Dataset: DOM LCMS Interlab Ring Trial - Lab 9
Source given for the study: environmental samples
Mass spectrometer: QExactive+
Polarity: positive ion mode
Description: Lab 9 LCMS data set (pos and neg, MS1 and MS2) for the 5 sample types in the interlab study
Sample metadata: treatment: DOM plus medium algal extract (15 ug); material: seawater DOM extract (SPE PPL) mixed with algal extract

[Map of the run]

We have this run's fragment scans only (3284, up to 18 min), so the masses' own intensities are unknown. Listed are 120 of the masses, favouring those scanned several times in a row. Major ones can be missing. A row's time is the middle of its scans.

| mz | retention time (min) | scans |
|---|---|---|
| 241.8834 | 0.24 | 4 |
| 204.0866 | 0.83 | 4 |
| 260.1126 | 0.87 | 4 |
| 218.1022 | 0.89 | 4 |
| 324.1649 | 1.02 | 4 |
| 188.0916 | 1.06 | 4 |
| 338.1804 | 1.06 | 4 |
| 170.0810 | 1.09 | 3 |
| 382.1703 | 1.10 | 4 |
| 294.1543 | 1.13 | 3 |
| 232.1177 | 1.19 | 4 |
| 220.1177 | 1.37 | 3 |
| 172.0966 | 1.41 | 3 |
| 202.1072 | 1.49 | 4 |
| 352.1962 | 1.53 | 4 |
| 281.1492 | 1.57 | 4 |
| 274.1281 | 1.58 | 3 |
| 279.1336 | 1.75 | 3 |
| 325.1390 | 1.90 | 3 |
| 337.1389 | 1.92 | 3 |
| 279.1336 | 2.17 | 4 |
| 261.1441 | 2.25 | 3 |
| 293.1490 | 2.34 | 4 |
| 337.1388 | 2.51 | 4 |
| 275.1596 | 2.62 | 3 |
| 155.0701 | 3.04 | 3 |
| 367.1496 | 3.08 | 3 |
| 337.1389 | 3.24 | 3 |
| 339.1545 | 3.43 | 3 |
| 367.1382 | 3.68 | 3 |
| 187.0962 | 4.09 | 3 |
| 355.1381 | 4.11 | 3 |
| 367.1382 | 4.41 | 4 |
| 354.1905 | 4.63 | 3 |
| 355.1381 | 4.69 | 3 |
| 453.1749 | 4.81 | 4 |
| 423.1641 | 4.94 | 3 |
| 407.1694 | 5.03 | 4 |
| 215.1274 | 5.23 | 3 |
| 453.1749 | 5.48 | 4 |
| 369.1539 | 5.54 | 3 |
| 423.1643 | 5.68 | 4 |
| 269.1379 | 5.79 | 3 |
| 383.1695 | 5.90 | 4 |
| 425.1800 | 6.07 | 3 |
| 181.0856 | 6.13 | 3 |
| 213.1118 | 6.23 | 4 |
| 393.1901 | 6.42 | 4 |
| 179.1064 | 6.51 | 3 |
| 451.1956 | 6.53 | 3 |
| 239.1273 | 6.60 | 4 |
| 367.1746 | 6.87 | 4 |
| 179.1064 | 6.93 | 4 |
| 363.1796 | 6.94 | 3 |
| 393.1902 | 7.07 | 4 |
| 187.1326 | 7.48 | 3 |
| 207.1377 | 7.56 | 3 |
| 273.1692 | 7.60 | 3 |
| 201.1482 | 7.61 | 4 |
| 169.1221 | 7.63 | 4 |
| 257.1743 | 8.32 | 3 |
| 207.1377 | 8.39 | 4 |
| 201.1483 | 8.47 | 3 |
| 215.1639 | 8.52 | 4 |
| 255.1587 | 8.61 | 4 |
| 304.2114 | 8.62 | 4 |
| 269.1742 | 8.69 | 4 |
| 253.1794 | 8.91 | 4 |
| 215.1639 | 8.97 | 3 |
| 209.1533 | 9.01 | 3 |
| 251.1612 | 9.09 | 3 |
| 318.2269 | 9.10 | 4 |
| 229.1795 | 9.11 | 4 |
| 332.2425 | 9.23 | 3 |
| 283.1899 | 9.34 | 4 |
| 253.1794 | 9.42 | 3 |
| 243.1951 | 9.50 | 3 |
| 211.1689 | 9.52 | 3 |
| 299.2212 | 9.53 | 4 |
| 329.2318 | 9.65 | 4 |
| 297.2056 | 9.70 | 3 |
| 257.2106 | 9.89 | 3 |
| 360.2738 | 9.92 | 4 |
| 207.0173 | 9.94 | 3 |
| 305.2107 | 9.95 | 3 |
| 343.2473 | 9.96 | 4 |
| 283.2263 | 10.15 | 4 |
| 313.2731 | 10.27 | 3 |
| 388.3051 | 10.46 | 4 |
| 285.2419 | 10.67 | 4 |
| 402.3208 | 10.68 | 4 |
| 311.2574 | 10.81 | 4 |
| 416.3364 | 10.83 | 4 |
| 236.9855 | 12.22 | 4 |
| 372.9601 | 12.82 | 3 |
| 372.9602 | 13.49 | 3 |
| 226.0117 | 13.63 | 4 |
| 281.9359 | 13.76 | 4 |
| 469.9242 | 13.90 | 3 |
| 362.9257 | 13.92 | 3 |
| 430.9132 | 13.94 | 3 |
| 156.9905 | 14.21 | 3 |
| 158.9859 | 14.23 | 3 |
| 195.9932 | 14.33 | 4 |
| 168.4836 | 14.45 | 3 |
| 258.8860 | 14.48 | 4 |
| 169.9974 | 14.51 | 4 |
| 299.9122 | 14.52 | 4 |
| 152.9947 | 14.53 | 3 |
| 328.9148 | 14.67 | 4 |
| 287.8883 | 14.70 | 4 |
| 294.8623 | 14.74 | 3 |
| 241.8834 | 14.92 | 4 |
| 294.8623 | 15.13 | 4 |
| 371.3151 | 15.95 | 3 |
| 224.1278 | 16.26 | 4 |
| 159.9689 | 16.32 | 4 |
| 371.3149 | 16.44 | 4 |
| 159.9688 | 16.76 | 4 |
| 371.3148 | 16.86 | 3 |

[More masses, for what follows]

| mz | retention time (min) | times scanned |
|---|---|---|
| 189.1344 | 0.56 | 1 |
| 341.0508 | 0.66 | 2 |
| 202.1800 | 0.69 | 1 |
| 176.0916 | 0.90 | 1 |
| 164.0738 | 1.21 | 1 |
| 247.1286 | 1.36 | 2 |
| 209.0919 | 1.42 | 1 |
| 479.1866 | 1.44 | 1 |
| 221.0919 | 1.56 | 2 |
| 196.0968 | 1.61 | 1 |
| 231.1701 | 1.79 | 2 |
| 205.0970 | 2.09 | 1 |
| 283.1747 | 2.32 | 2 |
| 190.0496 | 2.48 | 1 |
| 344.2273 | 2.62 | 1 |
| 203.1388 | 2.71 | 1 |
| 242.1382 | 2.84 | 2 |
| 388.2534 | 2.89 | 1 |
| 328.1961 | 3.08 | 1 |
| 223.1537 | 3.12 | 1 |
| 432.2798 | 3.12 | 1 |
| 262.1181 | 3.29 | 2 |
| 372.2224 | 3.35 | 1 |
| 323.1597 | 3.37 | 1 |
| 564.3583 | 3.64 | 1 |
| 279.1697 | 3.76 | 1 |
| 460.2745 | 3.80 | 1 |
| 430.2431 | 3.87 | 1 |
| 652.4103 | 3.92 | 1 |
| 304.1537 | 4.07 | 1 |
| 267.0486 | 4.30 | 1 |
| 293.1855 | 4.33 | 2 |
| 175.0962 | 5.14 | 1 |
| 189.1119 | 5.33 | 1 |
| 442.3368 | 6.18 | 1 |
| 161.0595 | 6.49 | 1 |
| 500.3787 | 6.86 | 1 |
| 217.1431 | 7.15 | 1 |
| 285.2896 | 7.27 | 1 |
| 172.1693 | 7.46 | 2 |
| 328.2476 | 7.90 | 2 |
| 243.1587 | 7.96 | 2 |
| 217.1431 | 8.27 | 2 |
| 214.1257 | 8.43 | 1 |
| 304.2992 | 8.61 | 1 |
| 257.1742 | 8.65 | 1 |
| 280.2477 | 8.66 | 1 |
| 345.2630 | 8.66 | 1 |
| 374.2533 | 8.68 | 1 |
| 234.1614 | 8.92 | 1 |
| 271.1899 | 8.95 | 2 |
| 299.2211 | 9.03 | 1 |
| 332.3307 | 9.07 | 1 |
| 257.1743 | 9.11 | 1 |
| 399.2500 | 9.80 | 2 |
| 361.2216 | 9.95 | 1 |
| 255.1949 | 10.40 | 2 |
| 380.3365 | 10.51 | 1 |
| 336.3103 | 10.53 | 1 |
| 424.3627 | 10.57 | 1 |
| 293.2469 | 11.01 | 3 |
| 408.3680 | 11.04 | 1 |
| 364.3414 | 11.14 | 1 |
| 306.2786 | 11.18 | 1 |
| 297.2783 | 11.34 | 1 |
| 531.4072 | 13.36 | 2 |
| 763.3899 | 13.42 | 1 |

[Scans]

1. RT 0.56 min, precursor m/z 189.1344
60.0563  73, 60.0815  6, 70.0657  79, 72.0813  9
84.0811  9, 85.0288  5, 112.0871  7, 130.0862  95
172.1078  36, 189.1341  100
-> Level 2: Arginine methyl ester | C7H16N4O2 | [M+H]+ | COC(=O)C(N)CCCN=C(N)N.
Assigned peaks:
189.1341 C7H17N4O2+ (precursor)
172.1078 C7H14N3O2+ (loss of NH3)
130.0862 C6H12NO2+ from *CCCC(N)C(=O)OC
112.0871 C5H10N3+ (loss of C2H7NO2)
70.0657 C4H8N+ (loss of C3H9N3O2)

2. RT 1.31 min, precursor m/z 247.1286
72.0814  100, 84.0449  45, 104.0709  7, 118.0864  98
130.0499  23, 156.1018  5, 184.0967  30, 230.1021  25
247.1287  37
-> Tentatively gamma-glutamylvaline, CC(C)C(NC(=O)CCC(N)C(=O)O)C(=O)O (C10H18N2O5, [M+H]+). Confidence 0.70. Likely class: Carboxylic acids and derivatives.
Assigned peaks:
247.1287 C10H19N2O5+ (precursor)
230.1021 C10H16NO5+ (loss of NH3)
184.0967 C9H14NO3+ (loss of CH5NO2)
156.1018 C8H14NO2+ (loss of C2H5NO3)
130.0499 C5H8NO3+ (loss of C5H11NO2)
118.0864 C5H12NO2+ (loss of C5H7NO3)
104.0709 C4H10NO2+ (loss of C6H9NO3)
84.0449 C4H6NO+ (loss of C6H13NO4)
72.0814 C4H10N+ (loss of C6H9NO5)
Candidates for C10H18N2O5 [M+H]+, with the chance of each:
0.70 gamma-glutamylvaline, CC(C)C(NC(=O)CCC(N)C(=O)O)C(=O)O
0.04 2-amino-5-[[(1S)-1-carboxybutyl]amino]-5-oxopentanoic acid, CCCC(NC(=O)CCC(N)C(=O)O)C(=O)O
0.26 other

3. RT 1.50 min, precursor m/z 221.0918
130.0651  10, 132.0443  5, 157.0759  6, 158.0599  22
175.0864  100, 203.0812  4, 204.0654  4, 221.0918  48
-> Tentatively Oxindolylalanine, NC(CC1C(=O)Nc2ccccc21)C(=O)O (C11H12N2O3, [M+H]+). Confidence 0.64. Likely class: Indoles and derivatives.
Assigned peaks:
221.0918 C11H13N2O3+ (precursor)
204.0654 C11H10NO3+ (loss of NH3)
203.0812 C11H11N2O2+ (loss of H2O)
175.0864 C10H11N2O+ (loss of CH2O2)
158.0599 C10H8NO+ (loss of CH5NO2)
157.0759 C10H9N2+ (loss of CH2O2 + H2O)
132.0443 C8H6NO+ (loss of C3H7NO2)
130.0651 C9H8N+ (loss of C2H5NO3)
Candidates for C11H12N2O3 [M+H]+, with the chance of each:
0.64 Oxindolylalanine, NC(CC1C(=O)Nc2ccccc21)C(=O)O
0.04 O=C(O)C1CC2c3ccccc3NOC2N1
0.04 2-(3-amino-2-oxo-3,4-dihydro-1H-quinolin-4-yl)acetic acid, NC1C(=O)Nc2ccccc2C1CC(=O)O
0.03 O=C(O)C1CC2(O)c3ccccc3NC2N1
0.25 other

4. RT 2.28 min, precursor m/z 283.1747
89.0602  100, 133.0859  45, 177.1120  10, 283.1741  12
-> [M+H]+, C12H26O7, OCCOCCOCCOCCOCCOCCO, Hexaethylene glycol [level 2]. Belongs to Organic oxygen compounds / Organooxygen compounds.
Assigned peaks:
283.1741 C12H27O7+ (precursor)
177.1120 C8H17O4+ from *CCOCCOCCOCCO
133.0859 C6H13O3+ from *CCOCCOCCO
89.0602 C4H9O2+ from *CCOCCO

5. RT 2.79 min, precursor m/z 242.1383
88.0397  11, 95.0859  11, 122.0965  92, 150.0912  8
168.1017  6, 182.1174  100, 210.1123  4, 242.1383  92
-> Tentatively C=C(C)C1CNC(C(=O)OC)C1CC(=O)OC (C12H19NO4, [M+H]+). Confidence 0.63. Likely class: Carboxylic acids and derivatives.
Assigned peaks:
242.1383 C12H20NO4+ (precursor)
210.1123 C11H16NO3+ (loss of CH4O)
182.1174 C10H16NO2+ (loss of C2H4O2)
168.1017 C9H14NO2+ (loss of C3H6O2)
150.0912 C9H12NO+ (loss of C3H8O3)
122.0965 C8H12N+ (loss of C4H8O4)
95.0859 C7H11+ (loss of C5H9NO4)
88.0397 C3H6NO2+ (loss of C9H14O2)
Candidates for C12H19NO4 [M+H]+, with the chance of each:
0.63 C=C(C)C1CNC(C(=O)OC)C1CC(=O)OC
0.37 other

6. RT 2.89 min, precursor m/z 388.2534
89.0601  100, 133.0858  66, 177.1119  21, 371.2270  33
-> C16H34O9, seen as [M+NH4]+; assigned to Octaethylene glycol, OCCOCCOCCOCCOCCOCCOCCOCCO. Confidence 0.92. Likely class: Organooxygen compounds.
Assigned peaks:
177.1119 C8H17O4+ from *CCOCCOCCOCCO
133.0858 C6H13O3+ from *CCOCCOCCO
89.0601 C4H9O2+ from *CCOCCO
Candidates for C16H34O9 [M+NH4]+, with the chance of each:
0.92 Octaethylene glycol, OCCOCCOCCOCCOCCOCCOCCOCCO
0.08 other

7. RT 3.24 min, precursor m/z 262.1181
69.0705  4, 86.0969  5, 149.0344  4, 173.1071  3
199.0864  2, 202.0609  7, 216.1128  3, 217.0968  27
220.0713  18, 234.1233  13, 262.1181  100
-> [M+H]+ of C13H15N3O3, probably Imazapyr, CC(C)C1(C)NC(c2ncccc2C(=O)O)=NC1=O. Confidence 0.86. Likely class: Carboxylic acids and derivatives.
Assigned peaks:
262.1181 C13H16N3O3+ (precursor)
234.1233 C12H16N3O2+ (loss of CO)
220.0713 C10H10N3O3+ (loss of C3H6)
217.0968 C12H13N2O2+ (loss of CH3NO)
216.1128 C12H14N3O+ (loss of CH2O2)
202.0609 C10H8N3O2+ (loss of C3H8O)
199.0864 C12H11N2O+ (loss of CH5NO2)
173.1071 C11H13N2+ (loss of C2H3NO3)
149.0344 C7H5N2O2+ (loss of C6H11NO)
86.0969 C5H12N+ (loss of C8H4N2O3)
69.0705 C5H9+ (loss of C8H7N3O3)
Candidates for C13H15N3O3 [M+H]+, with the chance of each:
0.86 Imazapyr, CC(C)C1(C)NC(c2ncccc2C(=O)O)=NC1=O
0.14 other

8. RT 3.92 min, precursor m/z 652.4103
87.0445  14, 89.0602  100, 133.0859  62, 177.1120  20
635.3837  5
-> Formula C28H58O15, ion [M+NH4]+. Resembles HO-PEG14-OH (OCCOCCOCCOCCOCCOCCOCCOCCOCCOCCOCCOCCOCCOCCO) but not peak for peak; possibly an isomer.
Assigned peaks:
177.1120 C8H17O4+
133.0859 C6H13O3+
89.0602 C4H9O2+
87.0445 C4H7O2+

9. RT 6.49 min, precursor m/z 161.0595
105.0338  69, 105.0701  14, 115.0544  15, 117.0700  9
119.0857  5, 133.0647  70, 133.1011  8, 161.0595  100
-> [M+H-H2O]+ of C10H10O3, probably 3-Benzoylpropionic acid, O=C(O)CCC(=O)c1ccccc1. Confidence 0.80.
Assigned peaks:
161.0595 C10H9O2+ (precursor)
133.0647 C9H9O+ (loss of CO)
117.0700 C9H9+ (loss of CO2)
115.0544 C9H7+ (loss of CH2O2)
105.0701 C8H9+ (loss of C2O2)
105.0338 C7H5O+ benzoyl
Candidates for C10H10O3 [M+H-H2O]+, with the chance of each:
0.80 3-Benzoylpropionic acid, O=C(O)CCC(=O)c1ccccc1
0.20 other

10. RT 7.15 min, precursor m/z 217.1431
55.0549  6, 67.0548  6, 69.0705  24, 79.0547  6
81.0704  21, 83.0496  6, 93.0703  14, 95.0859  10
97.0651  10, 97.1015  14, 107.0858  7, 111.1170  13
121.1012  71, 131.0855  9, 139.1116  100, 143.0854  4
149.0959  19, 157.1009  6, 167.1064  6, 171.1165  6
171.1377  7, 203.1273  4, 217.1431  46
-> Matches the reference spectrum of 10-Methoxy-10-oxodecanoic acid. Formula C11H20O4, ion [M+H]+, structure COC(=O)CCCCCCCCC(=O)O. Shorthand FA 10:1;O2 methyl ester. Belongs to Organic acids and derivatives > Hydroxy acids and derivatives.
Assigned peaks:
217.1431 C11H21O4+ (precursor)
203.1273 C10H19O4+ (loss of CH2)
171.1377 C10H19O2+ (loss of CH2O2)
167.1064 C10H15O2+
149.0959 C10H13O+
139.1116 C9H15O+ (loss of C2H6O3)
131.0855 C10H11+
121.1012 C9H13+
111.1170 C8H15+ (loss of C3H6O4)
107.0858 C8H11+
97.1015 C7H13+ (loss of C4H8O4)
97.0651 C6H9O+ (loss of C5H12O3)
95.0859 C7H11+ (loss of C4H10O4)
93.0703 C7H9+
83.0496 C5H7O+ (loss of C6H14O3)
81.0704 C6H9+ (loss of C5H12O4)
79.0547 C6H7+
69.0705 C5H9+ (loss of C6H12O4)
67.0548 C5H7+ (loss of C6H14O4)
55.0549 C4H7+ (loss of C7H14O4)

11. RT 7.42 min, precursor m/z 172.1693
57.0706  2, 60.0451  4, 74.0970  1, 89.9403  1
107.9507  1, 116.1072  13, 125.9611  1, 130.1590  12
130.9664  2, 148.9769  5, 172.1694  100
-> Tentatively N,N-Dibutylacetamide, CCCCN(CCCC)C(C)=O (C10H21NO, [M+H]+). Confidence 0.67. Likely class: Carboxylic acids and derivatives.
Assigned peaks:
172.1694 C10H22NO+ (precursor)
130.1590 C8H20N+ (loss of C2H2O)
116.1072 C6H14NO+ (loss of C4H8)
74.0970 C4H12N+ (loss of C6H10O)
60.0451 C2H6NO+ (loss of C8H16)
57.0706 C4H9+ (loss of C6H13NO)
Candidates for C10H21NO [M+H]+, with the chance of each:
0.67 N,N-Dibutylacetamide, CCCCN(CCCC)C(C)=O
0.33 other

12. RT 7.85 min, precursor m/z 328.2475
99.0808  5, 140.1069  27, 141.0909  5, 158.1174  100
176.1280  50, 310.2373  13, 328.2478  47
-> Likely CC(C)CC1NC(=O)CCCCCCCC(C)OC(=O)CC1O or a close isomer (C18H33NO4, [M+H]+). Confidence 0.77.
Assigned peaks:
328.2478 C18H34NO4+ (precursor)
176.1280 C8H18NO3+ (loss of C10H16O)
158.1174 C8H16NO2+ (loss of C10H18O2)
141.0909 C8H13O2+ (loss of C10H21NO2)
140.1069 C8H14NO+ (loss of C10H20O3)
99.0808 C6H11O+
Candidates for C18H33NO4 [M+H]+, with the chance of each:
0.22 CC(C)CC1NC(=O)CCCCCCCC(C)OC(=O)CC1O
0.78 other

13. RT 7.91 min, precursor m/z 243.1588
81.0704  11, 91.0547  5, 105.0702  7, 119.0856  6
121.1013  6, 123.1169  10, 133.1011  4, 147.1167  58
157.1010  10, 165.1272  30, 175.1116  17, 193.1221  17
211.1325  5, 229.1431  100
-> Tentatively the lipid FA 12:2;O2 methyl ester (C13H22O4, [M+H]+). Confidence 0.55.
Assigned peaks:
229.1431 C12H21O4+ (loss of CH2)
211.1325 C12H19O3+ (loss of CH4O)
193.1221 C12H17O2+
175.1116 C12H15O+
165.1272 C11H17O+ (loss of C2H6O3)
157.1010 C12H13+
147.1167 C11H15+
133.1011 C10H13+
123.1169 C9H15+ (loss of C4H8O4)
121.1013 C9H13+ (loss of C4H10O4)
119.0856 C9H11+
105.0702 C8H9+
91.0547 C7H7+
81.0704 C6H9+ (loss of C7H14O4)

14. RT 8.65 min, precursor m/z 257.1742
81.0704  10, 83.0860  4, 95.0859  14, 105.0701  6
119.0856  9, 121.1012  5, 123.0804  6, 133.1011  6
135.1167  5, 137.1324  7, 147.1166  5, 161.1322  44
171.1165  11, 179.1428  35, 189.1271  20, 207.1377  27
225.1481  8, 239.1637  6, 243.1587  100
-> Tentatively the lipid FA 13:2;O2 methyl ester (C14H24O4, [M+H]+). Confidence 0.56.
Assigned peaks:
243.1587 C13H23O4+ (loss of CH2)
225.1481 C13H21O3+ (loss of CH4O)
207.1377 C13H19O2+
189.1271 C13H17O+
179.1428 C12H19O+ (loss of C2H6O3)
171.1165 C13H15+
161.1322 C12H17+
147.1166 C11H15+
137.1324 C10H17+ (loss of C4H8O4)
135.1167 C10H15+ (loss of C4H10O4)
133.1011 C10H13+
123.0804 C8H11O+ (loss of C6H14O3)
121.1012 C9H13+ (loss of C5H12O4)
119.0856 C9H11+
105.0701 C8H9+
95.0859 C7H11+ (loss of C7H14O4)
83.0860 C6H11+ (loss of C8H14O4)
81.0704 C6H9+ (loss of C8H16O4)

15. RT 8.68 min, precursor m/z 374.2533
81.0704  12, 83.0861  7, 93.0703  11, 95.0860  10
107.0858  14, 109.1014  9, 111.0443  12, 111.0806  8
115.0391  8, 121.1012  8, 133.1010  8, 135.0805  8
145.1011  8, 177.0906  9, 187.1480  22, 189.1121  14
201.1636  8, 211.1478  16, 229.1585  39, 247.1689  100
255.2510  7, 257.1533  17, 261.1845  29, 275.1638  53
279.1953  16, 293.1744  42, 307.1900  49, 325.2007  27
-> [M+NH4]+ of C19H32O6; a weak lead is dimethyl 6,12-dioxoheptadecanedioate, COC(=O)CCCCC(=O)CCCCCC(=O)CCCCC(=O)OC or something close to it. Confidence 0.50. Likely class: Fatty Acyls.
Assigned peaks:
325.2007 C18H29O5+
293.1744 C17H25O4+
279.1953 C17H27O3+
275.1638 C17H23O3+
261.1845 C17H25O2+
257.1533 C17H21O2+
247.1689 C16H23O2+
229.1585 C16H21O+
211.1478 C16H19+
201.1636 C15H21+
189.1121 C9H17O4+ (loss of C10H19NO2)
187.1480 C14H19+
177.0906 C11H13O2+
145.1011 C11H13+
135.0805 C9H11O+
133.1010 C10H13+
121.1012 C9H13+
115.0391 C5H7O3+
111.0806 C7H11O+
111.0443 C6H7O2+
109.1014 C8H13+
107.0858 C8H11+
95.0860 C7H11+
93.0703 C7H9+
83.0861 C6H11+
81.0704 C6H9+

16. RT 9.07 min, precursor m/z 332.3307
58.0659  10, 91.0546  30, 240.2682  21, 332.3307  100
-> Benzyl-dimethyl-tetradecylammonium, CCCCCCCCCCCCCC[N+](C)(C)Cc1ccccc1 or a close isomer (C23H42N, [M]+). Confidence 0.97. Likely class: Benzene and substituted derivatives.
Assigned peaks:
332.3307 C23H42N+ (precursor)
240.2682 C16H34N+ (loss of C7H8)
91.0546 C7H7+
58.0659 C3H8N+

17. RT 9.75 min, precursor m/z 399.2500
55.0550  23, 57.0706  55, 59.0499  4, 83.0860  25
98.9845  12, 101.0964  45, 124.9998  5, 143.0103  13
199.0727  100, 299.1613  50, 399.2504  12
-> C18H39O7P, seen as [M+H]+; assigned to Tri(butoxyethyl)phosphate, CCCCOCCOP(=O)(OCCOCCCC)OCCOCCCC. Confidence 0.97. Likely class: Organic phosphoric acids and derivatives.
Assigned peaks:
399.2504 C18H40O7P+ (precursor)
199.0727 C6H16O5P+
143.0103 C2H8O5P+
124.9998 C2H6O4P+
101.0964 C6H13O+ from *CCOCCCC
98.9845 H4O4P+
83.0860 C6H11+
59.0499 C3H7O+
57.0706 C4H9+ from *CCCC
55.0550 C4H7+
Candidates for C18H39O7P [M+H]+, with the chance of each:
0.97 Tri(butoxyethyl)phosphate, CCCCOCCOP(=O)(OCCOCCCC)OCCOCCCC
0.03 other

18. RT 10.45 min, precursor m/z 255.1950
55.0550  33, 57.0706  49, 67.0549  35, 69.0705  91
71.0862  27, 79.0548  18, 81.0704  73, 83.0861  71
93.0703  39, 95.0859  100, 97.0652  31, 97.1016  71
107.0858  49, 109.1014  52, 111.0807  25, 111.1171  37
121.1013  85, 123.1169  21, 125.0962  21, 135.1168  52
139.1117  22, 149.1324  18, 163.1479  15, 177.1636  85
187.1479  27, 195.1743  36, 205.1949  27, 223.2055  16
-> [M+H-H2O]+ of C15H28O4; a weak lead is 14-methoxy-14-oxotetradecanoic acid, COC(=O)CCCCCCCCCCCCC(=O)O or something close to it. Confidence 0.52.
Assigned peaks:
195.1743 C13H23O+ (loss of C2H4O2)
187.1479 C14H19+
177.1636 C13H21+ (loss of C2H6O3)
163.1479 C12H19+ (loss of C3H8O3)
149.1324 C11H17+ (loss of C4H10O3)
139.1117 C9H15O+ (loss of C6H12O2)
135.1168 C10H15+ (loss of C5H12O3)
125.0962 C8H13O+ (loss of C7H14O2)
123.1169 C9H15+ (loss of C6H12O3)
121.1013 C9H13+ (loss of C6H14O3)
111.1171 C8H15+ (loss of C7H12O3)
111.0807 C7H11O+ (loss of C8H16O2)
109.1014 C8H13+ (loss of C7H14O3)
107.0858 C8H11+ (loss of C7H16O3)
97.1016 C7H13+ (loss of C8H14O3)
97.0652 C6H9O+ (loss of C9H18O2)
95.0859 C7H11+ (loss of C8H16O3)
93.0703 C7H9+ (loss of C8H18O3)
83.0861 C6H11+ (loss of C9H16O3)
81.0704 C6H9+ (loss of C9H18O3)
79.0548 C6H7+ (loss of C9H20O3)
71.0862 C5H11+ (loss of C10H16O3)
69.0705 C5H9+ (loss of C10H18O3)
67.0549 C5H7+ (loss of C10H20O3)
57.0706 C4H9+ (loss of C11H18O3)
55.0550 C4H7+
Candidates for C15H28O4 [M+H-H2O]+, with the chance of each:
0.26 14-methoxy-14-oxotetradecanoic acid, COC(=O)CCCCCCCCCCCCC(=O)O
0.74 other

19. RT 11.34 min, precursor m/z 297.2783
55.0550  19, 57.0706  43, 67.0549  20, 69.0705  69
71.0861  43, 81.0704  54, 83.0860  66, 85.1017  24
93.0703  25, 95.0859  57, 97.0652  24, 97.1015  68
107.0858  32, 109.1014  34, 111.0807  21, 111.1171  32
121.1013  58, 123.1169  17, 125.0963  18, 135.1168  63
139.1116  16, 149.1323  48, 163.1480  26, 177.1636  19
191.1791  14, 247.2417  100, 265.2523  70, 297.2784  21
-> Tentatively the lipid FA 18:1 methyl ester (C19H36O2, [M+H]+). Confidence 0.65.
Assigned peaks:
297.2784 C19H37O2+ (precursor)
265.2523 C18H33O+ (loss of CH4O)
247.2417 C18H31+
163.1480 C12H19+
149.1323 C11H17+
139.1116 C9H15O+ (loss of C10H22O)
135.1168 C10H15+
125.0963 C8H13O+ (loss of C11H24O)
123.1169 C9H15+ (loss of C10H22O2)
121.1013 C9H13+
111.1171 C8H15+ (loss of C11H22O2)
111.0807 C7H11O+ (loss of C12H26O)
109.1014 C8H13+ (loss of C11H24O2)
107.0858 C8H11+
97.1015 C7H13+
97.0652 C6H9O+
95.0859 C7H11+
93.0703 C7H9+
85.1017 C6H13+
83.0860 C6H11+
81.0704 C6H9+
71.0861 C5H11+
69.0705 C5H9+
67.0549 C5H7+
57.0706 C4H9+
55.0550 C4H7+

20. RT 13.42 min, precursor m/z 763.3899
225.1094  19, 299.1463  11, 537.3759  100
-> Tentatively the lipid SQDG 26:1;O2 (C35H64O14S, [M+Na]+). Confidence 0.51.
Assigned peaks:
225.1094 C10H18NaO4+

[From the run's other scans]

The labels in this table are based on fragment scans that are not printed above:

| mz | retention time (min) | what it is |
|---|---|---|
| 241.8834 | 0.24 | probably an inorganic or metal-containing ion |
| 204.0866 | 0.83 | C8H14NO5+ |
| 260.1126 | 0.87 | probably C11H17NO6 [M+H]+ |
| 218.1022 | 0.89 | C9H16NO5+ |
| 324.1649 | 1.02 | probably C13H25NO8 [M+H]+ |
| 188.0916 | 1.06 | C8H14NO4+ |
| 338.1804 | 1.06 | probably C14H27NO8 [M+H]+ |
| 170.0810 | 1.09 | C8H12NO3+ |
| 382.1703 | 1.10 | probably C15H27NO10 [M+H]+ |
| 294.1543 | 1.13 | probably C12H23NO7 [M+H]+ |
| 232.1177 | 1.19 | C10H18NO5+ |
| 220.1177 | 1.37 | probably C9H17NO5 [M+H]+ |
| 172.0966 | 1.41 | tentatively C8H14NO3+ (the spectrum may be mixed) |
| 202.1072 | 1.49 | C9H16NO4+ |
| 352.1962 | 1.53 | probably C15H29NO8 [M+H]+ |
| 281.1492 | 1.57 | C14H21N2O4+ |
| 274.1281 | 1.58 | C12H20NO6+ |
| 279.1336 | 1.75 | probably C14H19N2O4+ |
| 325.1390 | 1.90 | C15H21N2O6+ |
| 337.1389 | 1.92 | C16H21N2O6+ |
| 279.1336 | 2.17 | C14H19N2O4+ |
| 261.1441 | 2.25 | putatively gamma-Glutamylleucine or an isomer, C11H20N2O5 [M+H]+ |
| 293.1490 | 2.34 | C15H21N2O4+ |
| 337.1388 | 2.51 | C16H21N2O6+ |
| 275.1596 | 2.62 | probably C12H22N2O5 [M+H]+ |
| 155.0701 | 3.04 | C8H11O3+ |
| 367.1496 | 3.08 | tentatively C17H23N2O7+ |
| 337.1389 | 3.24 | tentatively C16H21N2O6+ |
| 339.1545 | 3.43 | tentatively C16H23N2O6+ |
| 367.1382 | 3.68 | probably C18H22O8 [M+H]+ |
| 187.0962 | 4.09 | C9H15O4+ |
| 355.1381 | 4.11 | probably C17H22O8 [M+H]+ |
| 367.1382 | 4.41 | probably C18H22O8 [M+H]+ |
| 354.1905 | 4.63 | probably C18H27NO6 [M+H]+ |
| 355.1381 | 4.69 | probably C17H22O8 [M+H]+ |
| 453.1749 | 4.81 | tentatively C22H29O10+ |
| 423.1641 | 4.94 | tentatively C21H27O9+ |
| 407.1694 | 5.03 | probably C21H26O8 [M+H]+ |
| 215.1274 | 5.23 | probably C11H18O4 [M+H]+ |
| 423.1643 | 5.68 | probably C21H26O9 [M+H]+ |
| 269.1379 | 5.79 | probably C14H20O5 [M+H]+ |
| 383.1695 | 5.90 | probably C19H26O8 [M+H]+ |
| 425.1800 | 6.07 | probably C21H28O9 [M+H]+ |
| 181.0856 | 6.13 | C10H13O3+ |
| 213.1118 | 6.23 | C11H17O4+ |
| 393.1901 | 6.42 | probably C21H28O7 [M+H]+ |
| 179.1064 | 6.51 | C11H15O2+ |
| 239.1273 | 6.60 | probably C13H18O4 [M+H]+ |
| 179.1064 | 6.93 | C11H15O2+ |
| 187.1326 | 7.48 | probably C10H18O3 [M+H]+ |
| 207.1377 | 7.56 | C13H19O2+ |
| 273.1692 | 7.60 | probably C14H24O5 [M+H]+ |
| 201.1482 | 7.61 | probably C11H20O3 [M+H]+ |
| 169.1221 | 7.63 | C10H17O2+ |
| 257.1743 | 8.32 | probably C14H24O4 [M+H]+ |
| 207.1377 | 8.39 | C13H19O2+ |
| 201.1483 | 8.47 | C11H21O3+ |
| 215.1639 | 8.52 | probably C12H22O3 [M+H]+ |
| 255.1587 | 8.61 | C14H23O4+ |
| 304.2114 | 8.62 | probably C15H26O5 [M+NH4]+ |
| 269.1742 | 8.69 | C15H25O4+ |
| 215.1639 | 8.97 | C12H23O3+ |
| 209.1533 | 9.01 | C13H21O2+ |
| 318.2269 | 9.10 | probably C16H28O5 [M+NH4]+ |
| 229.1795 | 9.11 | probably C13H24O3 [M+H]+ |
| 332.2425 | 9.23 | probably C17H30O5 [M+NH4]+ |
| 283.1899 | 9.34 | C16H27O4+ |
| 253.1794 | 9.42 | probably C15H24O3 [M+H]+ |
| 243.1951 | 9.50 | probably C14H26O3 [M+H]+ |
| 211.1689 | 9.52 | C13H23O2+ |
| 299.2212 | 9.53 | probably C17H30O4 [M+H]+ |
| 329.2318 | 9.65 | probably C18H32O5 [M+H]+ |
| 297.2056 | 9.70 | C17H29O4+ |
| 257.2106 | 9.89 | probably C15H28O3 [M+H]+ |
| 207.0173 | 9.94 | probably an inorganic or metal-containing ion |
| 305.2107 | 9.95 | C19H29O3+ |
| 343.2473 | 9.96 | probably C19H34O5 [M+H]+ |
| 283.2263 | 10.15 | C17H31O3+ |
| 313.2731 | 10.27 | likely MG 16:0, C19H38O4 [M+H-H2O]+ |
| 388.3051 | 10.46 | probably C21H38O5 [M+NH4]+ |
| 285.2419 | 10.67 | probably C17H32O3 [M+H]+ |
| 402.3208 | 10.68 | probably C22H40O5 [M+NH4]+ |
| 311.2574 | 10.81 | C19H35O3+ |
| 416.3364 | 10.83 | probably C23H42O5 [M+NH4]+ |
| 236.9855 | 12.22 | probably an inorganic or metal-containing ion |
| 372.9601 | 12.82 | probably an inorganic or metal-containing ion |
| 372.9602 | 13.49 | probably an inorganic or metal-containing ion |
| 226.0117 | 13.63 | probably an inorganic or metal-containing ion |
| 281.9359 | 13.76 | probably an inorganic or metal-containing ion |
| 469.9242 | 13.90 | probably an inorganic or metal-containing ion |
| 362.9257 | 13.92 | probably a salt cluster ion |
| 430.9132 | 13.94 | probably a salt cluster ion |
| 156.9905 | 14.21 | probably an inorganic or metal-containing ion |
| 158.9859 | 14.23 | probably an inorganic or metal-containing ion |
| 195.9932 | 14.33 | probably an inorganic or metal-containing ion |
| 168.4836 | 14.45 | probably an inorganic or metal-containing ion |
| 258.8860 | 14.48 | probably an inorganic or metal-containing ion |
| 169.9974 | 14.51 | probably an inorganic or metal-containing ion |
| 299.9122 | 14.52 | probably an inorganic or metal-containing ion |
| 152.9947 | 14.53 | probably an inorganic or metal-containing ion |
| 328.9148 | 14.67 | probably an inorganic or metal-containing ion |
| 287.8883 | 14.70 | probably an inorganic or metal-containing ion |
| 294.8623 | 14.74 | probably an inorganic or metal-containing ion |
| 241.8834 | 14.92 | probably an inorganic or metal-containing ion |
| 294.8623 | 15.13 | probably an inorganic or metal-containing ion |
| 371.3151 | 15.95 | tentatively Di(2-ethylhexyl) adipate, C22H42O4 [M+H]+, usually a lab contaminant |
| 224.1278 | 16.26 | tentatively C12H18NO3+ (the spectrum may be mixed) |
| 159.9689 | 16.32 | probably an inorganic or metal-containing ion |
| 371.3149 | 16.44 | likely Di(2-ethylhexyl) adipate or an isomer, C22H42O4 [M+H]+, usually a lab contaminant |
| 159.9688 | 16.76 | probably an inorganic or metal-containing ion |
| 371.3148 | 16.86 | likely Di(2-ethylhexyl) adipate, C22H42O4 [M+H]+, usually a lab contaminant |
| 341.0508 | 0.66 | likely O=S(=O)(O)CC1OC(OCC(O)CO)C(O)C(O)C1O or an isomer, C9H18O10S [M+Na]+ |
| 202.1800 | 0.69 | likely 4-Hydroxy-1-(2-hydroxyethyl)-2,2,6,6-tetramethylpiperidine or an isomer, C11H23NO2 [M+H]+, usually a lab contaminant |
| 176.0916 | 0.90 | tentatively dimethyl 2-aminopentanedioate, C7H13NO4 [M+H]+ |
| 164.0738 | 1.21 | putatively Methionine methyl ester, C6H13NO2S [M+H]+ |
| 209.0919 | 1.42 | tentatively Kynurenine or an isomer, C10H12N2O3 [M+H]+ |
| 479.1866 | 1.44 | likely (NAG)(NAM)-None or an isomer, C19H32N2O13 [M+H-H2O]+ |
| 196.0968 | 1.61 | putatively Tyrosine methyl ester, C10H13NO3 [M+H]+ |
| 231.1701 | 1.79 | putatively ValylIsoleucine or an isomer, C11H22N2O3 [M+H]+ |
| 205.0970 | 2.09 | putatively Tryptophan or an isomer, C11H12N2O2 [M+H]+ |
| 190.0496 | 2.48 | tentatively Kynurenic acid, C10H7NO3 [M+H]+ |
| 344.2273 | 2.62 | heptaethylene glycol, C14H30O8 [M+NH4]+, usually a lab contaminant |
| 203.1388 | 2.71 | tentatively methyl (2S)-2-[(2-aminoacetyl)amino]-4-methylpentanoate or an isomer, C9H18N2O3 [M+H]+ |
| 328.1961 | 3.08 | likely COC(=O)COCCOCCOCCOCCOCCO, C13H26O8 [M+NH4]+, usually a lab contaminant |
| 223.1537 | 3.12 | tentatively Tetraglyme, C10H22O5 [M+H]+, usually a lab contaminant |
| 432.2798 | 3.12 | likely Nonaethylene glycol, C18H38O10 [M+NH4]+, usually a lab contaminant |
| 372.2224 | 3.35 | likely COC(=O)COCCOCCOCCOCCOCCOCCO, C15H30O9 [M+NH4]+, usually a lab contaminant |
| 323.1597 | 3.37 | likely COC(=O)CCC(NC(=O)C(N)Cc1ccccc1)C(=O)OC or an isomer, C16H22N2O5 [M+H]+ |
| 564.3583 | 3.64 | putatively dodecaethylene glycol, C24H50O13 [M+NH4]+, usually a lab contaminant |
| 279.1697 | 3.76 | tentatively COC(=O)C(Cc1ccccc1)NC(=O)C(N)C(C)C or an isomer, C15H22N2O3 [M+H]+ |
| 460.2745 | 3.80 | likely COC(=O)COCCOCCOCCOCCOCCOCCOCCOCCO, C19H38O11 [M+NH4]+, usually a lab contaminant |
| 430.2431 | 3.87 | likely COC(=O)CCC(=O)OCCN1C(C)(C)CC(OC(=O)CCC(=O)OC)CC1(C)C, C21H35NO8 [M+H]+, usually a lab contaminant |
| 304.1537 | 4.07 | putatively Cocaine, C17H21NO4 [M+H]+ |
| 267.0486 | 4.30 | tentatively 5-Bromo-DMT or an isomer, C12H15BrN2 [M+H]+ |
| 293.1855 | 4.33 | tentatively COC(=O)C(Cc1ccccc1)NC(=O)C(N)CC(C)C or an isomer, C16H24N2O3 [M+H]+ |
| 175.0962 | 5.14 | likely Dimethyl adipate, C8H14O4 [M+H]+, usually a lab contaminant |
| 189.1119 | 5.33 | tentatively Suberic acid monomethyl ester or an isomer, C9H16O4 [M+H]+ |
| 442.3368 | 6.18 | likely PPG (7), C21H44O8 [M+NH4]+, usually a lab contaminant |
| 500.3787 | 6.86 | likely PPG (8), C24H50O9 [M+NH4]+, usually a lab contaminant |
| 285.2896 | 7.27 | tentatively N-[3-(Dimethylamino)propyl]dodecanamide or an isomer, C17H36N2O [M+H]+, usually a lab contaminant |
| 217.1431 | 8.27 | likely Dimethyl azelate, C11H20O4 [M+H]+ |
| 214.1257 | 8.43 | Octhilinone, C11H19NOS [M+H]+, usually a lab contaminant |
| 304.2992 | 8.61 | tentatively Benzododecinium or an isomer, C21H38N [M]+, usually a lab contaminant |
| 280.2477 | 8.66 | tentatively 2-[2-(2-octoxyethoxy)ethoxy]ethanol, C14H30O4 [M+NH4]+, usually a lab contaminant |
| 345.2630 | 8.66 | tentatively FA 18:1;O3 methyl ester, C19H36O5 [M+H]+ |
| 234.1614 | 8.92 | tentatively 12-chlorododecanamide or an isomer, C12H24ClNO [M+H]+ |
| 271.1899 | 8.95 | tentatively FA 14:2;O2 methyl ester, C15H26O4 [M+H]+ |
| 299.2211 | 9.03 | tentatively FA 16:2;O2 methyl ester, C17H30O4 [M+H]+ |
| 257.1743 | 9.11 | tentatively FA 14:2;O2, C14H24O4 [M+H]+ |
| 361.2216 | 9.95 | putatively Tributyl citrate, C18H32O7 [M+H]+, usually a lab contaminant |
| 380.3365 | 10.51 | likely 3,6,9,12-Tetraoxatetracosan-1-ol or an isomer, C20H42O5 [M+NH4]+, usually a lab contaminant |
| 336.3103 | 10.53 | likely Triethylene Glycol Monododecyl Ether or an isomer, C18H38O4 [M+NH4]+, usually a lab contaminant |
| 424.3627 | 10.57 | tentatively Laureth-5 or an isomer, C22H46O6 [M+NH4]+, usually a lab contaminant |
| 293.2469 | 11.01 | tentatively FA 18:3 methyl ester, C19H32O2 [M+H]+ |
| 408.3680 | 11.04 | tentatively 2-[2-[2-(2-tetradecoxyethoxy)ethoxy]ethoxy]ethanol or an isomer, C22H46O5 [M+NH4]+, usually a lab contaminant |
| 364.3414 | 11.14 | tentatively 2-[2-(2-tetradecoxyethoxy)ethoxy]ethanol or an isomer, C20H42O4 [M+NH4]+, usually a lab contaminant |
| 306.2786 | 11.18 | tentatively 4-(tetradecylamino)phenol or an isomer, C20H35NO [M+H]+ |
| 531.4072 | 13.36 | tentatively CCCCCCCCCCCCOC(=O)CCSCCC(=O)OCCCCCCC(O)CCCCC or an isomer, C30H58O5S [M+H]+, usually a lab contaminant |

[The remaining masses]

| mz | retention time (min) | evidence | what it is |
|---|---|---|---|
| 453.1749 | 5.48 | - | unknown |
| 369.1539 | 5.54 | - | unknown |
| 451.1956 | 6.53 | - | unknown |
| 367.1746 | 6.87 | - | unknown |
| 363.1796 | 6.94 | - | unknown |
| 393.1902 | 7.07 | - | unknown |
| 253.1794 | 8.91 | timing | probably [M+H-H2O]+ of the molecule that gives 271.1899 (tentatively FA 14:2;O2 methyl ester) |
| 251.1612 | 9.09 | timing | probably [M+Na]+ of the molecule that gives 229.1795 (C13H24O3) |
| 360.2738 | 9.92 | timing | probably [M+NH4]+ of the molecule that gives 343.2473 (C19H34O5) |
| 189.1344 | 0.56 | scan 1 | putatively Arginine methyl ester, C7H16N4O2 [M+H]+ |
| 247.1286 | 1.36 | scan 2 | tentatively gamma-glutamylvaline, C10H18N2O5 [M+H]+ |
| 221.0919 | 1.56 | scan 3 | tentatively Oxindolylalanine, C11H12N2O3 [M+H]+ |
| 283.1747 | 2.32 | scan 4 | putatively Hexaethylene glycol, C12H26O7 [M+H]+, usually a lab contaminant |
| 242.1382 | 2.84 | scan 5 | tentatively C=C(C)C1CNC(C(=O)OC)C1CC(=O)OC, C12H19NO4 [M+H]+ |
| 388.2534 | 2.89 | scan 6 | Octaethylene glycol, C16H34O9 [M+NH4]+, usually a lab contaminant |
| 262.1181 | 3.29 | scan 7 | likely Imazapyr, C13H15N3O3 [M+H]+ |
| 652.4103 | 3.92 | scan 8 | tentatively HO-PEG14-OH or an isomer, C28H58O15 [M+NH4]+, usually a lab contaminant |
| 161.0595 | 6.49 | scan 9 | likely 3-Benzoylpropionic acid, C10H10O3 [M+H-H2O]+ |
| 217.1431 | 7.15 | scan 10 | putatively 10-Methoxy-10-oxodecanoic acid, C11H20O4 [M+H]+, usually a lab contaminant |
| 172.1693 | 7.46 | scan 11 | tentatively N,N-Dibutylacetamide, C10H21NO [M+H]+, usually a lab contaminant |
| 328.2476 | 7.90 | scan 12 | likely CC(C)CC1NC(=O)CCCCCCCC(C)OC(=O)CC1O or an isomer, C18H33NO4 [M+H]+ |
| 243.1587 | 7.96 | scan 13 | tentatively FA 12:2;O2 methyl ester, C13H22O4 [M+H]+ |
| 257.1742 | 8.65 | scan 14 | tentatively FA 13:2;O2 methyl ester, C14H24O4 [M+H]+ |
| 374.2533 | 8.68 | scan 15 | tentatively dimethyl 6,12-dioxoheptadecanedioate or an isomer, C19H32O6 [M+NH4]+ |
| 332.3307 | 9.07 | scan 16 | Benzyl-dimethyl-tetradecylammonium or an isomer, C23H42N [M]+, usually a lab contaminant |
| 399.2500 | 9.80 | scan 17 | Tri(butoxyethyl)phosphate, C18H39O7P [M+H]+, usually a lab contaminant |
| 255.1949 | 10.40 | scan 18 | tentatively 14-methoxy-14-oxotetradecanoic acid or an isomer, C15H28O4 [M+H-H2O]+ |
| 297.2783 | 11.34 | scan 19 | tentatively FA 18:1 methyl ester, C19H36O2 [M+H]+ |
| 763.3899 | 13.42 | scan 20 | tentatively SQDG 26:1;O2, C35H64O14S [M+Na]+ |

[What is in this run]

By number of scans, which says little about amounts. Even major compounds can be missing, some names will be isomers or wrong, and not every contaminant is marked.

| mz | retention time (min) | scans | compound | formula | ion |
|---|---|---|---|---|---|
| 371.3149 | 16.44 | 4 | likely Di(2-ethylhexyl) adipate or an isomer, usually a lab contaminant | C22H42O4 | [M+H]+ |
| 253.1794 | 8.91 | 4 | tentatively FA 14:2;O2 methyl ester | C15H26O4 | probably [M+H-H2O]+ |
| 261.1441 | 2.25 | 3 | putatively gamma-Glutamylleucine or an isomer | C11H20N2O5 | [M+H]+ |
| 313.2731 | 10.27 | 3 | likely MG 16:0 | C19H38O4 | [M+H-H2O]+ |
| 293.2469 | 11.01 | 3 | tentatively FA 18:3 methyl ester | C19H32O2 | [M+H]+ |
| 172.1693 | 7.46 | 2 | tentatively N,N-Dibutylacetamide, usually a lab contaminant | C10H21NO | [M+H]+ |
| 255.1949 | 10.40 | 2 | tentatively 14-methoxy-14-oxotetradecanoic acid or an isomer | C15H28O4 | [M+H-H2O]+ |
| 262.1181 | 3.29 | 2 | likely Imazapyr | C13H15N3O3 | [M+H]+ |
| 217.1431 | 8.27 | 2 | likely Dimethyl azelate | C11H20O4 | [M+H]+ |
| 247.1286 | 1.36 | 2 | tentatively gamma-glutamylvaline | C10H18N2O5 | [M+H]+ |
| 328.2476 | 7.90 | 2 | likely CC(C)CC1NC(=O)CCCCCCCC(C)OC(=O)CC1O or an isomer | C18H33NO4 | [M+H]+ |
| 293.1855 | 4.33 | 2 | tentatively COC(=O)C(Cc1ccccc1)NC(=O)C(N)CC(C)C or an isomer | C16H24N2O3 | [M+H]+ |
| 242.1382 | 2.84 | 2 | tentatively C=C(C)C1CNC(C(=O)OC)C1CC(=O)OC | C12H19NO4 | [M+H]+ |
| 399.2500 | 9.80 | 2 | Tri(butoxyethyl)phosphate, usually a lab contaminant | C18H39O7P | [M+H]+ |
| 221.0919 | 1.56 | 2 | tentatively Oxindolylalanine | C11H12N2O3 | [M+H]+ |
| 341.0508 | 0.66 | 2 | likely O=S(=O)(O)CC1OC(OCC(O)CO)C(O)C(O)C1O or an isomer | C9H18O10S | [M+Na]+ |
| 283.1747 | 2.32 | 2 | putatively Hexaethylene glycol, usually a lab contaminant | C12H26O7 | [M+H]+ |
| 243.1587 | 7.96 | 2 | tentatively FA 12:2;O2 methyl ester | C13H22O4 | [M+H]+ |
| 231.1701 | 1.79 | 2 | putatively ValylIsoleucine or an isomer | C11H22N2O3 | [M+H]+ |
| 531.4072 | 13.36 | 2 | tentatively CCCCCCCCCCCCOC(=O)CCSCCC(=O)OCCCCCCC(O)CCCCC or an isomer, usually a lab contaminant | C30H58O5S | [M+H]+ |
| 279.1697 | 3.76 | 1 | tentatively COC(=O)C(Cc1ccccc1)NC(=O)C(N)C(C)C or an isomer | C15H22N2O3 | [M+H]+ |
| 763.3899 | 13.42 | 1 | tentatively SQDG 26:1;O2 | C35H64O14S | [M+Na]+ |
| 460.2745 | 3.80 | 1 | likely COC(=O)COCCOCCOCCOCCOCCOCCOCCOCCO, usually a lab contaminant | C19H38O11 | [M+NH4]+ |
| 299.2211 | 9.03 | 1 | tentatively FA 16:2;O2 methyl ester | C17H30O4 | [M+H]+ |
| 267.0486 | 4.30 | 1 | tentatively 5-Bromo-DMT or an isomer | C12H15BrN2 | [M+H]+ |
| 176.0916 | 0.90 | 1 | tentatively dimethyl 2-aminopentanedioate | C7H13NO4 | [M+H]+ |
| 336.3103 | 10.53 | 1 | likely Triethylene Glycol Monododecyl Ether or an isomer, usually a lab contaminant | C18H38O4 | [M+NH4]+ |
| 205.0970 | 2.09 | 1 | putatively Tryptophan or an isomer | C11H12N2O2 | [M+H]+ |
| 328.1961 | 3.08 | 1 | likely COC(=O)COCCOCCOCCOCCOCCO, usually a lab contaminant | C13H26O8 | [M+NH4]+ |
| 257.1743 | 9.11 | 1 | tentatively FA 14:2;O2 | C14H24O4 | [M+H]+ |
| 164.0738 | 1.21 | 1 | putatively Methionine methyl ester | C6H13NO2S | [M+H]+ |
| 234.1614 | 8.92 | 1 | tentatively 12-chlorododecanamide or an isomer | C12H24ClNO | [M+H]+ |
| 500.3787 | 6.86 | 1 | likely PPG (8), usually a lab contaminant | C24H50O9 | [M+NH4]+ |
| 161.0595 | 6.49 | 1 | likely 3-Benzoylpropionic acid | C10H10O3 | [M+H-H2O]+ |
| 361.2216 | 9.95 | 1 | putatively Tributyl citrate, usually a lab contaminant | C18H32O7 | [M+H]+ |
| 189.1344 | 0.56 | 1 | putatively Arginine methyl ester | C7H16N4O2 | [M+H]+ |
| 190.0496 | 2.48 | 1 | tentatively Kynurenic acid | C10H7NO3 | [M+H]+ |
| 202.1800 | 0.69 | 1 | likely 4-Hydroxy-1-(2-hydroxyethyl)-2,2,6,6-tetramethylpiperidine or an isomer, usually a lab contaminant | C11H23NO2 | [M+H]+ |
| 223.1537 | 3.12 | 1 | tentatively Tetraglyme, usually a lab contaminant | C10H22O5 | [M+H]+ |
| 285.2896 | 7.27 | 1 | tentatively N-[3-(Dimethylamino)propyl]dodecanamide or an isomer, usually a lab contaminant | C17H36N2O | [M+H]+ |
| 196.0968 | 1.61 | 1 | putatively Tyrosine methyl ester | C10H13NO3 | [M+H]+ |
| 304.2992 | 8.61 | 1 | tentatively Benzododecinium or an isomer, usually a lab contaminant | C21H38N | [M]+ |
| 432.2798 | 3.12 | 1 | likely Nonaethylene glycol, usually a lab contaminant | C18H38O10 | [M+NH4]+ |
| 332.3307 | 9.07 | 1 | Benzyl-dimethyl-tetradecylammonium or an isomer, usually a lab contaminant | C23H42N | [M]+ |
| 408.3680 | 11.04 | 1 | tentatively 2-[2-[2-(2-tetradecoxyethoxy)ethoxy]ethoxy]ethanol or an isomer, usually a lab contaminant | C22H46O5 | [M+NH4]+ |
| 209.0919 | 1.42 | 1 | tentatively Kynurenine or an isomer | C10H12N2O3 | [M+H]+ |
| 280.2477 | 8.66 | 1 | tentatively 2-[2-(2-octoxyethoxy)ethoxy]ethanol, usually a lab contaminant | C14H30O4 | [M+NH4]+ |
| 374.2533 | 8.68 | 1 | tentatively dimethyl 6,12-dioxoheptadecanedioate or an isomer | C19H32O6 | [M+NH4]+ |
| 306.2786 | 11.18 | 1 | tentatively 4-(tetradecylamino)phenol or an isomer | C20H35NO | [M+H]+ |
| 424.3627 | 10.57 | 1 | tentatively Laureth-5 or an isomer, usually a lab contaminant | C22H46O6 | [M+NH4]+ |
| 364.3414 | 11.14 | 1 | tentatively 2-[2-(2-tetradecoxyethoxy)ethoxy]ethanol or an isomer, usually a lab contaminant | C20H42O4 | [M+NH4]+ |
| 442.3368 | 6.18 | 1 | likely PPG (7), usually a lab contaminant | C21H44O8 | [M+NH4]+ |
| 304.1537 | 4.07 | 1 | putatively Cocaine | C17H21NO4 | [M+H]+ |
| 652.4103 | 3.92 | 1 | tentatively HO-PEG14-OH or an isomer, usually a lab contaminant | C28H58O15 | [M+NH4]+ |
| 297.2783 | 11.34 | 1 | tentatively FA 18:1 methyl ester | C19H36O2 | [M+H]+ |
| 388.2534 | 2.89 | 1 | Octaethylene glycol, usually a lab contaminant | C16H34O9 | [M+NH4]+ |
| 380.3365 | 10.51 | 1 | likely 3,6,9,12-Tetraoxatetracosan-1-ol or an isomer, usually a lab contaminant | C20H42O5 | [M+NH4]+ |
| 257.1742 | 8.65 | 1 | tentatively FA 13:2;O2 methyl ester | C14H24O4 | [M+H]+ |
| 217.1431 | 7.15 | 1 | putatively 10-Methoxy-10-oxodecanoic acid, usually a lab contaminant | C11H20O4 | [M+H]+ |
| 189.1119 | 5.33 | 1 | tentatively Suberic acid monomethyl ester or an isomer | C9H16O4 | [M+H]+ |
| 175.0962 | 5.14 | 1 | likely Dimethyl adipate, usually a lab contaminant | C8H14O4 | [M+H]+ |
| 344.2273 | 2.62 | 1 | heptaethylene glycol, usually a lab contaminant | C14H30O8 | [M+NH4]+ |
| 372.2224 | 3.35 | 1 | likely COC(=O)COCCOCCOCCOCCOCCOCCO, usually a lab contaminant | C15H30O9 | [M+NH4]+ |
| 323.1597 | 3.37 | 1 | likely COC(=O)CCC(NC(=O)C(N)Cc1ccccc1)C(=O)OC or an isomer | C16H22N2O5 | [M+H]+ |
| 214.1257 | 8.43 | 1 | Octhilinone, usually a lab contaminant | C11H19NOS | [M+H]+ |
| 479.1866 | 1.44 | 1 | likely (NAG)(NAM)-None or an isomer | C19H32N2O13 | [M+H-H2O]+ |
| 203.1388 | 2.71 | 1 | tentatively methyl (2S)-2-[(2-aminoacetyl)amino]-4-methylpentanoate or an isomer | C9H18N2O3 | [M+H]+ |
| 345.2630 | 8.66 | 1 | tentatively FA 18:1;O3 methyl ester | C19H36O5 | [M+H]+ |
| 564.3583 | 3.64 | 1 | putatively dodecaethylene glycol, usually a lab contaminant | C24H50O13 | [M+NH4]+ |
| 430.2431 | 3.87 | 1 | likely COC(=O)CCC(=O)OCCN1C(C)(C)CC(OC(=O)CCC(=O)OC)CC1(C)C, usually a lab contaminant | C21H35NO8 | [M+H]+ |